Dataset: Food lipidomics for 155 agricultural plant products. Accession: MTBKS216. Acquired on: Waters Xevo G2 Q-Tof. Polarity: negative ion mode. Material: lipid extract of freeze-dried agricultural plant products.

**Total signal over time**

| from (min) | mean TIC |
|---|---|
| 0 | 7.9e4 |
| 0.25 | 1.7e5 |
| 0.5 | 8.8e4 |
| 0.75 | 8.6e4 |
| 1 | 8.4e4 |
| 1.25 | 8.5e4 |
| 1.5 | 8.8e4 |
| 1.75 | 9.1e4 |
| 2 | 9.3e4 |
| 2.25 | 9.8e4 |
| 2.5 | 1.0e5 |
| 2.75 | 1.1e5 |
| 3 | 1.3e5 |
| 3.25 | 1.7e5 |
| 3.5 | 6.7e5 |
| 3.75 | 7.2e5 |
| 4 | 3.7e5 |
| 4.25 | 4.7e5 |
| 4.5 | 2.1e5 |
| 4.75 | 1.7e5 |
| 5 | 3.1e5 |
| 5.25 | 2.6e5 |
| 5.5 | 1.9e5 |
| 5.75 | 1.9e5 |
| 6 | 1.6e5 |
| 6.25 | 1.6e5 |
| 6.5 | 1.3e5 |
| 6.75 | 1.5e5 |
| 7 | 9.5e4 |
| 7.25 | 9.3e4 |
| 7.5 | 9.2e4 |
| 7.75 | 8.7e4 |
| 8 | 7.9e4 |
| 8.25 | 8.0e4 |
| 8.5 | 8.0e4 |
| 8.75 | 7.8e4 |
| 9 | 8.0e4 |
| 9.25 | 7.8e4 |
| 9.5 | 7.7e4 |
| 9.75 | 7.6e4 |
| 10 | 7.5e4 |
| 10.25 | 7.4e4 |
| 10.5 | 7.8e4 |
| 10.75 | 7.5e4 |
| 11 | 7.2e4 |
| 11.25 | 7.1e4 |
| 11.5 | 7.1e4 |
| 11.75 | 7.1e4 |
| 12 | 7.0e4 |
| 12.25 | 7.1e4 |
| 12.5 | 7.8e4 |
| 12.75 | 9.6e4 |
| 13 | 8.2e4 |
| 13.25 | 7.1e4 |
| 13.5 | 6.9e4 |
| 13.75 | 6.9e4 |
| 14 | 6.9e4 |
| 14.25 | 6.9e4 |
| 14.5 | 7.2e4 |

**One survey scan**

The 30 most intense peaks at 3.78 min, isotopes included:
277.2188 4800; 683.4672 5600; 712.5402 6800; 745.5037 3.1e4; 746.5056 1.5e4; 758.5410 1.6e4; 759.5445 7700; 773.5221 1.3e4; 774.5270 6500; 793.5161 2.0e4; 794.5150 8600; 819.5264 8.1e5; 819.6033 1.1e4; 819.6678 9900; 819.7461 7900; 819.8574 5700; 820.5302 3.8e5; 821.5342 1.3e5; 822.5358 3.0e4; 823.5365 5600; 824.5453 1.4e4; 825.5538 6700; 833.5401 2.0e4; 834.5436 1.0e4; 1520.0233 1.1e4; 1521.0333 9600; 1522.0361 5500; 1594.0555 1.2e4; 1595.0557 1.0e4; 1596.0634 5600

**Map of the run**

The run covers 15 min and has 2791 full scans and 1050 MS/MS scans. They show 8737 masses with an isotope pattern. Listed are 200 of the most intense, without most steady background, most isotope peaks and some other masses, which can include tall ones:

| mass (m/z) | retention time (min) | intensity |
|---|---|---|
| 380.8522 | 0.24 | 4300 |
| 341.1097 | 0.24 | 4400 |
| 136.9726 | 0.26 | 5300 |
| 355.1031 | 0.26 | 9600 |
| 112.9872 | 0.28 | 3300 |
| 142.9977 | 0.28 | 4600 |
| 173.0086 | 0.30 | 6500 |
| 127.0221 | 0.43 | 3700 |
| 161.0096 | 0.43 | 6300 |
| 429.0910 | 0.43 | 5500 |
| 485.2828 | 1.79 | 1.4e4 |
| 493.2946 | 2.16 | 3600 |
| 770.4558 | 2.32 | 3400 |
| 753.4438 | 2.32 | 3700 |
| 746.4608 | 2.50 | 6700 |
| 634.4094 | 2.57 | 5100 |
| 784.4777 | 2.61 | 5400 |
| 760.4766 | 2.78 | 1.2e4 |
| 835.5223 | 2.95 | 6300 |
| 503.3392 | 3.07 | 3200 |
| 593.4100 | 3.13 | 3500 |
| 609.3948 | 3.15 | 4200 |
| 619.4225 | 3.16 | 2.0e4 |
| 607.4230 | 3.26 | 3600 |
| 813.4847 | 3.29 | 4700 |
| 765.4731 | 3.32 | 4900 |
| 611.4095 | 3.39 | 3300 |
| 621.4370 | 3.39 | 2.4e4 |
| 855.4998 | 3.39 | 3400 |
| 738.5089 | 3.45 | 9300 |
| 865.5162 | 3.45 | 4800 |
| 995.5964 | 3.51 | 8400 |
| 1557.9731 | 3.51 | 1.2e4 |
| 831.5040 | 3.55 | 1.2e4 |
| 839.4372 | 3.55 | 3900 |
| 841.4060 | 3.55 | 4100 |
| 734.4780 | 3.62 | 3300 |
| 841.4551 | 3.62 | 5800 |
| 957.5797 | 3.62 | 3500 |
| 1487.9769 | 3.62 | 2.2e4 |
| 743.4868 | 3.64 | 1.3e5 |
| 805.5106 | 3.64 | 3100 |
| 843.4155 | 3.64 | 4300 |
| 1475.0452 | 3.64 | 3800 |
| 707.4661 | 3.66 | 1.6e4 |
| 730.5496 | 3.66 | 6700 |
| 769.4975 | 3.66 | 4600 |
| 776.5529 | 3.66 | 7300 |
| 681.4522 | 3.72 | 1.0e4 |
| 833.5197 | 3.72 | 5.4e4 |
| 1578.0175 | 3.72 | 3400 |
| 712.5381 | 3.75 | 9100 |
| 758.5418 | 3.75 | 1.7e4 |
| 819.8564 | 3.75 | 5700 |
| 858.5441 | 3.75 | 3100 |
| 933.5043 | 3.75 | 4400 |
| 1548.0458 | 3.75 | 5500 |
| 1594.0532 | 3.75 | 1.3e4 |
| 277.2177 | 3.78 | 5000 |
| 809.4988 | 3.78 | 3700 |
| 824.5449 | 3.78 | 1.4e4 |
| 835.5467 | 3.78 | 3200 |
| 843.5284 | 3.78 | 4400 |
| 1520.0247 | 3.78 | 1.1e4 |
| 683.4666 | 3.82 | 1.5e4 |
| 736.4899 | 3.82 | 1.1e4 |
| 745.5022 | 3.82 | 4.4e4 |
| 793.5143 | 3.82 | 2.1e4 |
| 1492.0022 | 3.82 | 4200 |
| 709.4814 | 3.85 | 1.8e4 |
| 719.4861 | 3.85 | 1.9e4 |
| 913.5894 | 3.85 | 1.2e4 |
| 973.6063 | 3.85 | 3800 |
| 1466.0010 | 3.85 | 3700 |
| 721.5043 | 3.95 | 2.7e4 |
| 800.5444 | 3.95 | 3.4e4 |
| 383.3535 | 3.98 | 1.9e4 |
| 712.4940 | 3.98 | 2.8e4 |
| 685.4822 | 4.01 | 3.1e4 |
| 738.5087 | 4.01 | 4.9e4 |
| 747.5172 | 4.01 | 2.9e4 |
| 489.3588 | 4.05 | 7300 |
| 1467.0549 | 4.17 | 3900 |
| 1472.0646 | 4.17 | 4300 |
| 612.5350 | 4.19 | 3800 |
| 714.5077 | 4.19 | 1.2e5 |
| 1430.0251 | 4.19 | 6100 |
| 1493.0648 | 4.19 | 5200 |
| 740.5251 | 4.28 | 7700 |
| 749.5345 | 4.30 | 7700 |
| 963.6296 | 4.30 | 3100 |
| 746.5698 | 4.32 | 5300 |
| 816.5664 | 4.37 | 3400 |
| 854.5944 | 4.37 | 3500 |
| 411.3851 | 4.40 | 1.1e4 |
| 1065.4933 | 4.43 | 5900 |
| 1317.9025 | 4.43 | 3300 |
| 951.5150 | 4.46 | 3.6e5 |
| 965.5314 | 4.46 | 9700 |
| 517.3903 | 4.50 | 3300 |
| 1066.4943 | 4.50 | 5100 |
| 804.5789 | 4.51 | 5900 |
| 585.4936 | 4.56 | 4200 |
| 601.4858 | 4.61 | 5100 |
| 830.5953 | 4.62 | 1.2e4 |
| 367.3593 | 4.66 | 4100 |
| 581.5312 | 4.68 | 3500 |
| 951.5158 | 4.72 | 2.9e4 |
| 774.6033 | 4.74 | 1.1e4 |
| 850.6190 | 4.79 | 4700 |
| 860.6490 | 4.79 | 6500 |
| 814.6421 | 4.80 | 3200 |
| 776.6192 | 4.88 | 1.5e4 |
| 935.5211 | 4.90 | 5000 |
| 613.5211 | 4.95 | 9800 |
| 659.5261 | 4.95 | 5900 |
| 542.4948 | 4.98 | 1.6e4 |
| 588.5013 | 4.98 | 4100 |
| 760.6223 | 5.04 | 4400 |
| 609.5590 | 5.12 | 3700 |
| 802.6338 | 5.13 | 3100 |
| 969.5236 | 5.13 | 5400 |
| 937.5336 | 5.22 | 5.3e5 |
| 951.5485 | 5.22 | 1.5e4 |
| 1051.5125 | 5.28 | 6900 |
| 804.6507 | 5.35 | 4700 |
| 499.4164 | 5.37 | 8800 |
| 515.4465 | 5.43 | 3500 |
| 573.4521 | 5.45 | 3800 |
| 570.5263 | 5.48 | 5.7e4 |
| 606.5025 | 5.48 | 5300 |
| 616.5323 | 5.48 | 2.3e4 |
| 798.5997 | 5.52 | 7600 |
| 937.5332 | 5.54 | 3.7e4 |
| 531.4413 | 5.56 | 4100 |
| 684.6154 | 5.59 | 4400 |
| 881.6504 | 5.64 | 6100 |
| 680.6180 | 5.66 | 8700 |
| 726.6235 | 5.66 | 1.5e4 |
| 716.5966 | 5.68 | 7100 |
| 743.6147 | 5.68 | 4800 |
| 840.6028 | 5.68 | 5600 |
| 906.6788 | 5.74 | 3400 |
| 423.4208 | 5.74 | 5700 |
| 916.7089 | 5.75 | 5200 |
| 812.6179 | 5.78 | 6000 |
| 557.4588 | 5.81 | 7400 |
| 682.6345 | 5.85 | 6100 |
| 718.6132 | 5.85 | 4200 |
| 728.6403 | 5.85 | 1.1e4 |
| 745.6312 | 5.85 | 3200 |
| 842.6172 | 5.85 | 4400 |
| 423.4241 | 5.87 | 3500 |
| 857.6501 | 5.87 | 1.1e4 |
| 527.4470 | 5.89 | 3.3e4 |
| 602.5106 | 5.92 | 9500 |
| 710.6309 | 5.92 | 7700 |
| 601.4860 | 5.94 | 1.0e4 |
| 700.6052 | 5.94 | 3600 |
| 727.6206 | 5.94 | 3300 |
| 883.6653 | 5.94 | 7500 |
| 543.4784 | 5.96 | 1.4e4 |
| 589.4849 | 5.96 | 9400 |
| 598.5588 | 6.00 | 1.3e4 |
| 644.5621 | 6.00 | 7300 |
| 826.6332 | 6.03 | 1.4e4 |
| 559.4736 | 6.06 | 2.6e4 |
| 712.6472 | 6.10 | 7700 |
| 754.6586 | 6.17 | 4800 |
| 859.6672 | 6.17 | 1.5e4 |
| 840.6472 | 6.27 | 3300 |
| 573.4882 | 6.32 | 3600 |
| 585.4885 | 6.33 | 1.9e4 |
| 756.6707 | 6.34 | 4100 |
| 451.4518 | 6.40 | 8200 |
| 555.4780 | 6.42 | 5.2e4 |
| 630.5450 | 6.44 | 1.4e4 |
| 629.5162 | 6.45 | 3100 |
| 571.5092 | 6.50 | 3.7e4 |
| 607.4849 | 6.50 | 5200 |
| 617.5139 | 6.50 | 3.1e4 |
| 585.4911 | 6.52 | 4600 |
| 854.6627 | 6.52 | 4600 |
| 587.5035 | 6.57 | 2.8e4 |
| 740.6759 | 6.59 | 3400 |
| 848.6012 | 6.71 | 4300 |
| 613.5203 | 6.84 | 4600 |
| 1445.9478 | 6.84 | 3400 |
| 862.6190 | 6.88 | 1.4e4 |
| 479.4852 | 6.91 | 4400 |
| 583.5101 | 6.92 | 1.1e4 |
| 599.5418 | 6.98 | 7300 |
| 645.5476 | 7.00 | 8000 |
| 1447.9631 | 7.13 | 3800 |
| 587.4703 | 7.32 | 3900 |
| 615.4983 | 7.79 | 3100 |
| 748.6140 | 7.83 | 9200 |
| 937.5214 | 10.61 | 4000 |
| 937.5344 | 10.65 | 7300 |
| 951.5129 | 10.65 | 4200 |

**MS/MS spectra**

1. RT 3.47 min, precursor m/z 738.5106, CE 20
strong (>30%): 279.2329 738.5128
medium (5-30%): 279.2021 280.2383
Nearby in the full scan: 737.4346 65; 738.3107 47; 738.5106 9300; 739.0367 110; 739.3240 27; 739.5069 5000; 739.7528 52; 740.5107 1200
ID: C41H74NO8P, seen as [M-H]-: PE 18:2_18:2. The spectrum does not separate it from *NCCOP(=O)(O)OCC(O)CO* with * = 2 chains, 36:4 in total.

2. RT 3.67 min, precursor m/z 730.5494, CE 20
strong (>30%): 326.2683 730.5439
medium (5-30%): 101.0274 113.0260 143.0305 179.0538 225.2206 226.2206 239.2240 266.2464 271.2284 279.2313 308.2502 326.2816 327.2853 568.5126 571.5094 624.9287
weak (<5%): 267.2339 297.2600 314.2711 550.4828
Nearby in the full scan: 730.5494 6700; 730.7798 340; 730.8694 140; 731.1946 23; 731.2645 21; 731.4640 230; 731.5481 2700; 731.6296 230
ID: Probably HexCer 34:1;O4, C40H77NO10, as [M-H]-.

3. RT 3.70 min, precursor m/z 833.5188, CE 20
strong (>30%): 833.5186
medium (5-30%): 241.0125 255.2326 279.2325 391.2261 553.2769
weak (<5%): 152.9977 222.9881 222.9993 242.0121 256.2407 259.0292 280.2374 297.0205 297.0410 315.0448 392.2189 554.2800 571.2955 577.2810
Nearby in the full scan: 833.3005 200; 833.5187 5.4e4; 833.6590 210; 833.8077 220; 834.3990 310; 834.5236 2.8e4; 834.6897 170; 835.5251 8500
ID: [M-H]- of PI 16:0_18:2, C43H79O13P (rule-based lipid annotation).

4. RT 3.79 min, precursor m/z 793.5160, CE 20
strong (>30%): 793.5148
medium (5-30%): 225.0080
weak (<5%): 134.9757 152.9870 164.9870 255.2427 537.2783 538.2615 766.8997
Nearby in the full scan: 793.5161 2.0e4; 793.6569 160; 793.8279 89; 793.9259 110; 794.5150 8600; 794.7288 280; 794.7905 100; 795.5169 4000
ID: Lipid: SQDG 32:0 (C41H78O12S, [M-H]-). Only the total of carbons and double bonds is known.

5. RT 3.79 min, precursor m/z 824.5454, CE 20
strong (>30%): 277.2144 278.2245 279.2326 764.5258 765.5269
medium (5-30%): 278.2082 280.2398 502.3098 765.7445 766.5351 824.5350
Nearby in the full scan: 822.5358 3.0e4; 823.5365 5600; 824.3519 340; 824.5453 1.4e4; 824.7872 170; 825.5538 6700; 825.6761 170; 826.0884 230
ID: phosphatidylcholine; PC 18:2_18:3; C44H78NO8P; [M+HCOO]-. Double-bond positions are not determined.

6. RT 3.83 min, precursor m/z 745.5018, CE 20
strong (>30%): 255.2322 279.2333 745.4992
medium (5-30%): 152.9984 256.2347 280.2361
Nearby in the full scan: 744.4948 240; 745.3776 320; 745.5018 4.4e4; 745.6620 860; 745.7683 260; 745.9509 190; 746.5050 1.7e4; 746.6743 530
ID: Ion C40H74O10P-, likely [M-H]- of C40H75O10P; structure open. Class: Glycerophospholipids.

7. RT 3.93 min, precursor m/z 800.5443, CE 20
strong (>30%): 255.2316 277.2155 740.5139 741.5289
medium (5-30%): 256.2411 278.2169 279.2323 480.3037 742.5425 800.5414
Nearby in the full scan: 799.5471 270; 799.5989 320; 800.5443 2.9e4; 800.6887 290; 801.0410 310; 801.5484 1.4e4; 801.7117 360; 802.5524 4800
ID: Ion C43H79NO10P-, likely [M+HCOO]- of C42H78NO8P; structure open. Class: Glycerophospholipids.

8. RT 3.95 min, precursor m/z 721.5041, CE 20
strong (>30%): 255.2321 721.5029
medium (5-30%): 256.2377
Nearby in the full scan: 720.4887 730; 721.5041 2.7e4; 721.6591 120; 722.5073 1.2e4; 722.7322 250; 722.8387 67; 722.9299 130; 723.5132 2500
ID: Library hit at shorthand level: PG 16:0_16:0 | C38H75O10P | [M-H]-.

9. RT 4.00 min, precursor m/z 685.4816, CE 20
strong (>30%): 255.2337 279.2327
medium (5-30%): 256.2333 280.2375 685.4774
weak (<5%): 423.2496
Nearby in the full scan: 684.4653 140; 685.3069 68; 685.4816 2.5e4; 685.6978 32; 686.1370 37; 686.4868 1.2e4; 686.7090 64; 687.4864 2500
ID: Ion C38H70O8P-, likely [M-H]- of C38H71O8P; structure open. Class: Glycerophospholipids.
Possible structures for C38H71O8P [M-H]- (probability): CCCCCC=CCC=CCCCCCCCC(=O)OCC(COP(=O)(O)OC)OC(=O)CCCCCCCCCCCCCCC (in silico) (13%); CCCCCCC=CCCCCCCCC(=O)OCC(COP(=O)(O)OC)OC(=O)CCCCCCCC=CCCCCCCCC (11%); CCCCCCCC=CCCCCCCCC(=O)OCC(COP(=O)(O)OC)OC(=O)CCCCCCCC=CCCCCCCC (4%); something else (72%)

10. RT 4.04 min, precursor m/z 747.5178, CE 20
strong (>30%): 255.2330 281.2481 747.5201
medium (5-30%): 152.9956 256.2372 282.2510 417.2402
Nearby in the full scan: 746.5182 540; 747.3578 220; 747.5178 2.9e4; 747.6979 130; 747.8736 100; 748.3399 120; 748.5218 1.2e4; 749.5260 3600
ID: Level 3: PG 16:0_18:1 | C40H77O10P | [M-H]-. Double-bond positions are not determined.

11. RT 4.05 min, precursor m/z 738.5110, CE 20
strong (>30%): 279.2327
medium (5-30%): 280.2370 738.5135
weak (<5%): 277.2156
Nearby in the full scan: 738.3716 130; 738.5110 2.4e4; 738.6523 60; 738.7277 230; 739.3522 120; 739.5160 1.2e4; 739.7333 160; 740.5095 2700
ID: Ion C41H73NO8P-, likely [M-H]- of C41H74NO8P; structure open. Class: Glycerophospholipids.

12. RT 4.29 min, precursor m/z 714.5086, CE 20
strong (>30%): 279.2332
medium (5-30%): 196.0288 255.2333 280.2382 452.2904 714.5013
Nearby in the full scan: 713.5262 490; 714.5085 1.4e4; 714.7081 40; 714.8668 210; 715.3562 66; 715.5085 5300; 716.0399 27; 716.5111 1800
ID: Ion C39H73NO8P-, likely [M-H]- of C39H74NO8P; structure open.

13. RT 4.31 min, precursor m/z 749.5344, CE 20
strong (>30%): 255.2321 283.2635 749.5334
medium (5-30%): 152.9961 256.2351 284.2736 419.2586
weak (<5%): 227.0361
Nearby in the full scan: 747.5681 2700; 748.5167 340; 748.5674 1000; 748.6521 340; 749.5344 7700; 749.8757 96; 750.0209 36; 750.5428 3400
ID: The fragments point to phosphatidylglycerol (or its isomer BMP): PG 16:0_18:0, C40H79O10P, [M-H]-.

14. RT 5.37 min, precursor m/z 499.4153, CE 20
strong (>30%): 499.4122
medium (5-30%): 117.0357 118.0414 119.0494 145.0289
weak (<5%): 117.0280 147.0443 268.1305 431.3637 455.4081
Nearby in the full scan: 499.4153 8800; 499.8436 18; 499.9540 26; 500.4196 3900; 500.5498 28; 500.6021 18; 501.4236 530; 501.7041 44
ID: Likely tetracosyl 3-(4-hydroxyphenyl)prop-2-enoate, CCCCCCCCCCCCCCCCCCCCCCCCOC(=O)C=Cc1ccc(O)cc1 or a close isomer (C33H56O3, [M-H]-).

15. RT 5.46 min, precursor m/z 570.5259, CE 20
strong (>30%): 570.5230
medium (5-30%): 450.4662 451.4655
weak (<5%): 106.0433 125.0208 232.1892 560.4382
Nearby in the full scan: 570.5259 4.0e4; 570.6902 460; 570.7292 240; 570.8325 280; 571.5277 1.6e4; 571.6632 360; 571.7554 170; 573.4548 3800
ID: Likely N-[2-(4-hydroxyphenyl)ethyl]triacontanamide, CCCCCCCCCCCCCCCCCCCCCCCCCCCCCC(=O)NCCc1ccc(O)cc1 or a close isomer (C38H69NO2, [M-H]-). Class: Phenols.

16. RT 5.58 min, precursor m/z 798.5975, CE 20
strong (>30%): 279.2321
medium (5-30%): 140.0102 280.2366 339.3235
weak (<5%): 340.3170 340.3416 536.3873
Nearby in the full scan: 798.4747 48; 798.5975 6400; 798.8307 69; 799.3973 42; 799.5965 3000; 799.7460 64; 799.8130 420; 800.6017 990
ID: C45H86NO8P, seen as [M-H]-: PE 18:2_22:0. Double-bond positions are not determined.

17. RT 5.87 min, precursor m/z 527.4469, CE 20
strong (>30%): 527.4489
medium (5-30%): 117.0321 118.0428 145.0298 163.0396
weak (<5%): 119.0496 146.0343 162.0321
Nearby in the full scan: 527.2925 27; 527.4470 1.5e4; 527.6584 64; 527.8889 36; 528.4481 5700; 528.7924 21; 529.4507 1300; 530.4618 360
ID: Likely hexacosyl (E)-3-(4-hydroxyphenyl)prop-2-enoate, CCCCCCCCCCCCCCCCCCCCCCCCCCOC(=O)C=Cc1ccc(O)cc1 or a close isomer (C35H60O3, [M-H]-). Class: Cinnamic acids and derivatives.

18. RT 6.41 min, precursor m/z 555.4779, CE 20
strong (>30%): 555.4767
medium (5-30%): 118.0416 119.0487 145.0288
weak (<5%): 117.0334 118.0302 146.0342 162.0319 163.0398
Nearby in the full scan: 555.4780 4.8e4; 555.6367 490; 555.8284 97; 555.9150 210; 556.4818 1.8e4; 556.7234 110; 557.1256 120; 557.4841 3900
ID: Likely octacosyl 3-(4-hydroxyphenyl)prop-2-enoate, CCCCCCCCCCCCCCCCCCCCCCCCCCCCOC(=O)C=Cc1ccc(O)cc1 or a close isomer (C37H64O3, [M-H]-). Class: Cinnamic acids and derivatives.

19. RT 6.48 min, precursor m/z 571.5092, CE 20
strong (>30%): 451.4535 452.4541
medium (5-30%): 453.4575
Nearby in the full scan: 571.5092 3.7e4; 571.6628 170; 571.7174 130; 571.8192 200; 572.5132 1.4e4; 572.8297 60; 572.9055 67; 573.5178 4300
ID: Ion C38H67O3-, likely [M-H]- of C38H68O3; structure open. A better scan would help confirm this.
Possible structures for C38H68O3 [M-H]- (probability): 2(4-hydroxyphenyl)ethyl triacontanoate, CCCCCCCCCCCCCCCCCCCCCCCCCCCCCC(=O)OCCc1ccc(O)cc1 (24%); something else (76%)

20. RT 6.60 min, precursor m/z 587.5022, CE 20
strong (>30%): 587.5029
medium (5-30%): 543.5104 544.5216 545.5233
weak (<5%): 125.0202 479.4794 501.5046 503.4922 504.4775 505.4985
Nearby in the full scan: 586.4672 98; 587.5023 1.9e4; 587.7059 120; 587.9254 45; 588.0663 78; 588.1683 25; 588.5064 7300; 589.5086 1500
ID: Ion C38H67O4-, likely [M-H]- of C38H68O4; structure open. Class: Organooxygen compounds.
Possible structures for C38H68O4 [M-H]- (probability): CCCCCCCCCCCCCCCCCCCCCCCCCCCCCCCC(=O)c1c(O)cc(O)cc1O (in silico) (11%); something else (89%)

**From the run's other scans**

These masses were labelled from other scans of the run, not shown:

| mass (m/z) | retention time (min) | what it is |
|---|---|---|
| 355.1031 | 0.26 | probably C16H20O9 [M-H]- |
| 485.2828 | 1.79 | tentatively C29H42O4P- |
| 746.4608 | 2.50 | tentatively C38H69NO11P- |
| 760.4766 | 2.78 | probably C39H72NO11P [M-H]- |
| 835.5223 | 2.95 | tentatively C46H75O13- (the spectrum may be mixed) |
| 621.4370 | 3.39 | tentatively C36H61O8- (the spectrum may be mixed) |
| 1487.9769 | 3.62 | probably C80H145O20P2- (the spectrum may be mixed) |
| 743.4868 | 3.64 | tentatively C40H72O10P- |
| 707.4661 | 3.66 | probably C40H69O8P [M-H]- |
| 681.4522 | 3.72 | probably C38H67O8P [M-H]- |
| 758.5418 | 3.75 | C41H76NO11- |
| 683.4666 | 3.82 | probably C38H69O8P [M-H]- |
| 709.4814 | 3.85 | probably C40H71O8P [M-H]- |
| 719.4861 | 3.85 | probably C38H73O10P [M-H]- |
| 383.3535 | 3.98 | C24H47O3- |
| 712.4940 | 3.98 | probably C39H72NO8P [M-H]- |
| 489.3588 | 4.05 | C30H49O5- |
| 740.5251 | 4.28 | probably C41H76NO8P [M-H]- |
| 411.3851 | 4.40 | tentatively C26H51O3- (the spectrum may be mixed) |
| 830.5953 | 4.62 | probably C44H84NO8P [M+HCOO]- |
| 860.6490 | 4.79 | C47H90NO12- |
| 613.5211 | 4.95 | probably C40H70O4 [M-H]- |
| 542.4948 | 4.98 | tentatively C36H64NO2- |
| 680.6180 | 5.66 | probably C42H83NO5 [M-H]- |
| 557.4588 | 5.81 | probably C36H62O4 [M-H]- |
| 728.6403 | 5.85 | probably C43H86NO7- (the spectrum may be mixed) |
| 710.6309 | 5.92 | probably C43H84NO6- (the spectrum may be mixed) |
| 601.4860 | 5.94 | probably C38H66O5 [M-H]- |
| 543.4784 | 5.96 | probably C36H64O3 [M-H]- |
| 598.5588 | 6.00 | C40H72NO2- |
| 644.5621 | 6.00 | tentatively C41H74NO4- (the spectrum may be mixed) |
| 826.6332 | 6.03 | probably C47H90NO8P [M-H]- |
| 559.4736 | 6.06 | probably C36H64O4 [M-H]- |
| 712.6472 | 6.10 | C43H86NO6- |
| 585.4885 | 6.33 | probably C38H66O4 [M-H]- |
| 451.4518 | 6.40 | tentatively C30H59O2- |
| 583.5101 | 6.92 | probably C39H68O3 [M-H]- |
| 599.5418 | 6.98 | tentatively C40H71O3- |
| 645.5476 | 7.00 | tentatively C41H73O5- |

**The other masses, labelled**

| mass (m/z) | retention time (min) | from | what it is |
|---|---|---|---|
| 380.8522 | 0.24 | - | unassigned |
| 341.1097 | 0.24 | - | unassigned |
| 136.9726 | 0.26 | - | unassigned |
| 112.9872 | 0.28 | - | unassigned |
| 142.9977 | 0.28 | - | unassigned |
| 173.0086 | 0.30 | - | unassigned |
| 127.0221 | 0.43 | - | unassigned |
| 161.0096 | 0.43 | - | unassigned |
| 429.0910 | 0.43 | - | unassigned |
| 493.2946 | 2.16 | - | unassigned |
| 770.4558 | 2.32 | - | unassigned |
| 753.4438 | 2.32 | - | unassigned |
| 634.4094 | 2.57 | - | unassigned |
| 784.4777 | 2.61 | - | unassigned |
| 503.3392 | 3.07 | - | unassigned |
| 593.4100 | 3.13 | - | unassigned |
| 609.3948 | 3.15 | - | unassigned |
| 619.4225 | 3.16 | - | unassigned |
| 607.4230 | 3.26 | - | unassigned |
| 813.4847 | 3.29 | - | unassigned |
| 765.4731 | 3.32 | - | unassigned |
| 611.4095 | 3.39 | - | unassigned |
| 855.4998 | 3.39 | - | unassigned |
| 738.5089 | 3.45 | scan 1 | putatively PE 18:2_18:2 or an isomer, C41H74NO8P [M-H]- |
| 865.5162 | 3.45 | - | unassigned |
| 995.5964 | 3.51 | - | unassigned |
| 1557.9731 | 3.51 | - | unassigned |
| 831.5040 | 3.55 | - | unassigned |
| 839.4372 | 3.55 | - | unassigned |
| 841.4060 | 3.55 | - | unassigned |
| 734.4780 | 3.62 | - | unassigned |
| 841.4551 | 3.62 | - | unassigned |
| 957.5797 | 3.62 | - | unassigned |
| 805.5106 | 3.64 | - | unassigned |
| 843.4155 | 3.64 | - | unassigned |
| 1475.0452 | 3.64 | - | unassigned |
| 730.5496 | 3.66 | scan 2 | likely HexCer 34:1;O4, C40H77NO10 [M-H]- |
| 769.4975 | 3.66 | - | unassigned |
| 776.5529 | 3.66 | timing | probably [M+HCOO]- of the molecule that gives 730.5496 (likely HexCer 34:1;O4) |
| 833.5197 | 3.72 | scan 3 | PI 16:0_18:2, C43H79O13P [M-H]- |
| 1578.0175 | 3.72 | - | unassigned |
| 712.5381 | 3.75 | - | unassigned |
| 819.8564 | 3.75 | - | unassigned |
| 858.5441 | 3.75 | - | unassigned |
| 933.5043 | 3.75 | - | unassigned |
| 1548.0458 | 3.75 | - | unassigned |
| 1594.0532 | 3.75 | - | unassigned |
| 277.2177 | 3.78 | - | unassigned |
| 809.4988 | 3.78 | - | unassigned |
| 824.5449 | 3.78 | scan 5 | PC 18:2_18:3, C44H78NO8P [M+HCOO]- |
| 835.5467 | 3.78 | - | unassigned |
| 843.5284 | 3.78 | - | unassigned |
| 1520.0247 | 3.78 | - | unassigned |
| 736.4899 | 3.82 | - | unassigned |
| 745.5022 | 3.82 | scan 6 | probably C40H75O10P [M-H]- |
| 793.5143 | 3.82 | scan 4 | SQDG 32:0, C41H78O12S [M-H]- |
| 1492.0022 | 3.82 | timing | probably [2M-H]- of the molecule that gives 745.5022 (C40H75O10P) |
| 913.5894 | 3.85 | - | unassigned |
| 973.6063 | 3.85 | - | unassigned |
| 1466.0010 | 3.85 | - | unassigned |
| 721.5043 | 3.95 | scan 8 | putatively PG 16:0_16:0 or its isomer BMP, C38H75O10P [M-H]- |
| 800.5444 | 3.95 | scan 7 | probably C42H78NO8P [M+HCOO]- |
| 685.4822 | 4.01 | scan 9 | probably C38H71O8P [M-H]- |
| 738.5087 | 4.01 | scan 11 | probably C41H74NO8P [M-H]- |
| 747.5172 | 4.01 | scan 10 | PG 16:0_18:1 or its isomer BMP, C40H77O10P [M-H]- |
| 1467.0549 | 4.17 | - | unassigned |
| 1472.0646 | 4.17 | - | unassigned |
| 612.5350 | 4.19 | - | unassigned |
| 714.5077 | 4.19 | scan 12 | probably C39H74NO8P [M-H]- |
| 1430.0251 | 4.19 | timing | probably [2M-H]- of the molecule that gives 714.5077 (C39H74NO8P) |
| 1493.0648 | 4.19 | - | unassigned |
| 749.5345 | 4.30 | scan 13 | PG 16:0_18:0 or its isomer BMP, C40H79O10P [M-H]- |
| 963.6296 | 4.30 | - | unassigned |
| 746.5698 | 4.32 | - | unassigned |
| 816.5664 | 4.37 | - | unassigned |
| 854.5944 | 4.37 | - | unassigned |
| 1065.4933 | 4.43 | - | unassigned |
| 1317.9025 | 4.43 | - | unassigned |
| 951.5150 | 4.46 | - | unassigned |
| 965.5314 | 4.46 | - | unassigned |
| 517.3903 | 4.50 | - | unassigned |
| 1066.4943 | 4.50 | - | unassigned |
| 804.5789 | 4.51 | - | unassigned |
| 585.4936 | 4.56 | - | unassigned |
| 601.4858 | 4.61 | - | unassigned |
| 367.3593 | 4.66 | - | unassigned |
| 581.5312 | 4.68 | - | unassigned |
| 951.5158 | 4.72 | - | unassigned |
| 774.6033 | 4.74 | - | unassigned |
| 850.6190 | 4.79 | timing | probably [M+Cl]- of the molecule that gives 860.6490 (C46H89NO10) |
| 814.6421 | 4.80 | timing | probably [M-H]- of the molecule that gives 860.6490 (C46H89NO10) |
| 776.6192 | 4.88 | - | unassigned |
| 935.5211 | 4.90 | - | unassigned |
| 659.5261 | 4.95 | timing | probably [M+HCOO]- of the molecule that gives 613.5211 (C40H70O4) |
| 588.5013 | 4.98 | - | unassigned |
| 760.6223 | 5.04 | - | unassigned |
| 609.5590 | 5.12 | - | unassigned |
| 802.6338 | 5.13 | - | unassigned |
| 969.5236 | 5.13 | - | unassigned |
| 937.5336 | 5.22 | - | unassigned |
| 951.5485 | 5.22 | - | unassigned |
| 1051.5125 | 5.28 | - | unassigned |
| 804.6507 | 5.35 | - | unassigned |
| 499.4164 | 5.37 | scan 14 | likely tetracosyl 3-(4-hydroxyphenyl)prop-2-enoate or an isomer, C33H56O3 [M-H]- |
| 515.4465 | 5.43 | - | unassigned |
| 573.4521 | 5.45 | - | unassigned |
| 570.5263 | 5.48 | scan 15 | likely N-[2-(4-hydroxyphenyl)ethyl]triacontanamide or an isomer, C38H69NO2 [M-H]- |
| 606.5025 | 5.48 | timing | probably [M+Cl]- of the molecule that gives 570.5263 (likely N-[2-(4-hydroxyphenyl)ethyl]triacontanamide or an isomer) |
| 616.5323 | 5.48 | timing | probably [M+HCOO]- of the molecule that gives 570.5263 (likely N-[2-(4-hydroxyphenyl)ethyl]triacontanamide or an isomer) |
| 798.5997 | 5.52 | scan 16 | putatively PE 18:2_22:0, C45H86NO8P [M-H]- |
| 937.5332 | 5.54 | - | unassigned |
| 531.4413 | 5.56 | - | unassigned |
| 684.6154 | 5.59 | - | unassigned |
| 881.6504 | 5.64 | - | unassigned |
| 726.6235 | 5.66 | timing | probably [M+HCOO]- of the molecule that gives 680.6180 (C42H83NO5) |
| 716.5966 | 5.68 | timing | probably [M+Cl]- of the molecule that gives 680.6180 (C42H83NO5) |
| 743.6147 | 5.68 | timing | probably [M+NO3]- of the molecule that gives 680.6180 (C42H83NO5) |
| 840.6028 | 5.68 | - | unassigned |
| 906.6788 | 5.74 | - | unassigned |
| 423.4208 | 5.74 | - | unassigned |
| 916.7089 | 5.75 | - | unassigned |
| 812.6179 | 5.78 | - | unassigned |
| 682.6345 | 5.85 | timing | probably [M-H]- of the molecule that gives 728.6403 (C42H85NO5) |
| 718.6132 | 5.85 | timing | probably [M+Cl]- of the molecule that gives 728.6403 (C42H85NO5) |
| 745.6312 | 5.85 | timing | probably [M+NO3]- of the molecule that gives 728.6403 (C42H85NO5) |
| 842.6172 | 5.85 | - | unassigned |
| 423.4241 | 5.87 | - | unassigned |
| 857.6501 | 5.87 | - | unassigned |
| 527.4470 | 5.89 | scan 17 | likely hexacosyl (E)-3-(4-hydroxyphenyl)prop-2-enoate or an isomer, C35H60O3 [M-H]- |
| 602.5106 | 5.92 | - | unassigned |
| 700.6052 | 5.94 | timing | probably [M+Cl]- of the molecule that gives 710.6309 (C42H83NO4) |
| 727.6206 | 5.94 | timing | probably [M+NO3]- of the molecule that gives 710.6309 (C42H83NO4) |
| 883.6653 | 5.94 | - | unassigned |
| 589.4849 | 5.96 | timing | probably [M+HCOO]- of the molecule that gives 543.4784 (C36H64O3) |
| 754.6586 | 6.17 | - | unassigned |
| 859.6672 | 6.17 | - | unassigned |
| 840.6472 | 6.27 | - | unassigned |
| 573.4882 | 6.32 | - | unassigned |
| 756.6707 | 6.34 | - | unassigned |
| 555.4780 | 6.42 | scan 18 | likely octacosyl 3-(4-hydroxyphenyl)prop-2-enoate or an isomer, C37H64O3 [M-H]- |
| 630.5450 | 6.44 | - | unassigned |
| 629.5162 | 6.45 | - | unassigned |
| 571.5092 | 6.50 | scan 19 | probably C38H68O3 [M-H]- |
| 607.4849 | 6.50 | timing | probably [M+Cl]- of the molecule that gives 571.5092 (C38H68O3) |
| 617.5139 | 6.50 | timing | probably [M+HCOO]- of the molecule that gives 571.5092 (C38H68O3) |
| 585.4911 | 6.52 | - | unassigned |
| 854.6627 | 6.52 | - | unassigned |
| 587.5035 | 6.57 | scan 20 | probably C38H68O4 [M-H]- |
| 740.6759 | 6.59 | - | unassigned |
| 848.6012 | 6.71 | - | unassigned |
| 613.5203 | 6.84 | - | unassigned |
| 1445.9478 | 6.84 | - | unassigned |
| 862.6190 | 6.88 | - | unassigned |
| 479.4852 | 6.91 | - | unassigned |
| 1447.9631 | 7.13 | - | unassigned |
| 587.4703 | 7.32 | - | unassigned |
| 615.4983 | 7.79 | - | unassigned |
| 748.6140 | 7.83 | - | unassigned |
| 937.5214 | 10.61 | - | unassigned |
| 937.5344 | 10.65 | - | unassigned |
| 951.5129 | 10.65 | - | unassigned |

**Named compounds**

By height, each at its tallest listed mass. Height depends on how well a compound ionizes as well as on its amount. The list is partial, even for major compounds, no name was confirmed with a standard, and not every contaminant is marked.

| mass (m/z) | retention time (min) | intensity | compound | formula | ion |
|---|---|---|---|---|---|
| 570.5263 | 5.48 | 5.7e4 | likely N-[2-(4-hydroxyphenyl)ethyl]triacontanamide or an isomer | C38H69NO2 | [M-H]- |
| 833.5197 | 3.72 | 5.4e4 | PI 16:0_18:2 | C43H79O13P | [M-H]- |
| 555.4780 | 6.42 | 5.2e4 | likely octacosyl 3-(4-hydroxyphenyl)prop-2-enoate or an isomer | C37H64O3 | [M-H]- |
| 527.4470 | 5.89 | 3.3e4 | likely hexacosyl (E)-3-(4-hydroxyphenyl)prop-2-enoate or an isomer | C35H60O3 | [M-H]- |
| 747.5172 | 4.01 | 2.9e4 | PG 16:0_18:1 or its isomer BMP | C40H77O10P | [M-H]- |
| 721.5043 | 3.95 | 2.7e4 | putatively PG 16:0_16:0 or its isomer BMP | C38H75O10P | [M-H]- |
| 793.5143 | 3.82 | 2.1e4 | SQDG 32:0 | C41H78O12S | [M-H]- |
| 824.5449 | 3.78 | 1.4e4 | PC 18:2_18:3 | C44H78NO8P | [M+HCOO]- |
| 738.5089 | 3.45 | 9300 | putatively PE 18:2_18:2 or an isomer | C41H74NO8P | [M-H]- |
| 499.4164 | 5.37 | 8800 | likely tetracosyl 3-(4-hydroxyphenyl)prop-2-enoate or an isomer | C33H56O3 | [M-H]- |
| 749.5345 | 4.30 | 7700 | PG 16:0_18:0 or its isomer BMP | C40H79O10P | [M-H]- |
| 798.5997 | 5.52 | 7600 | putatively PE 18:2_22:0 | C45H86NO8P | [M-H]- |
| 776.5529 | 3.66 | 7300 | likely HexCer 34:1;O4 | C40H77NO10 | probably [M+HCOO]- |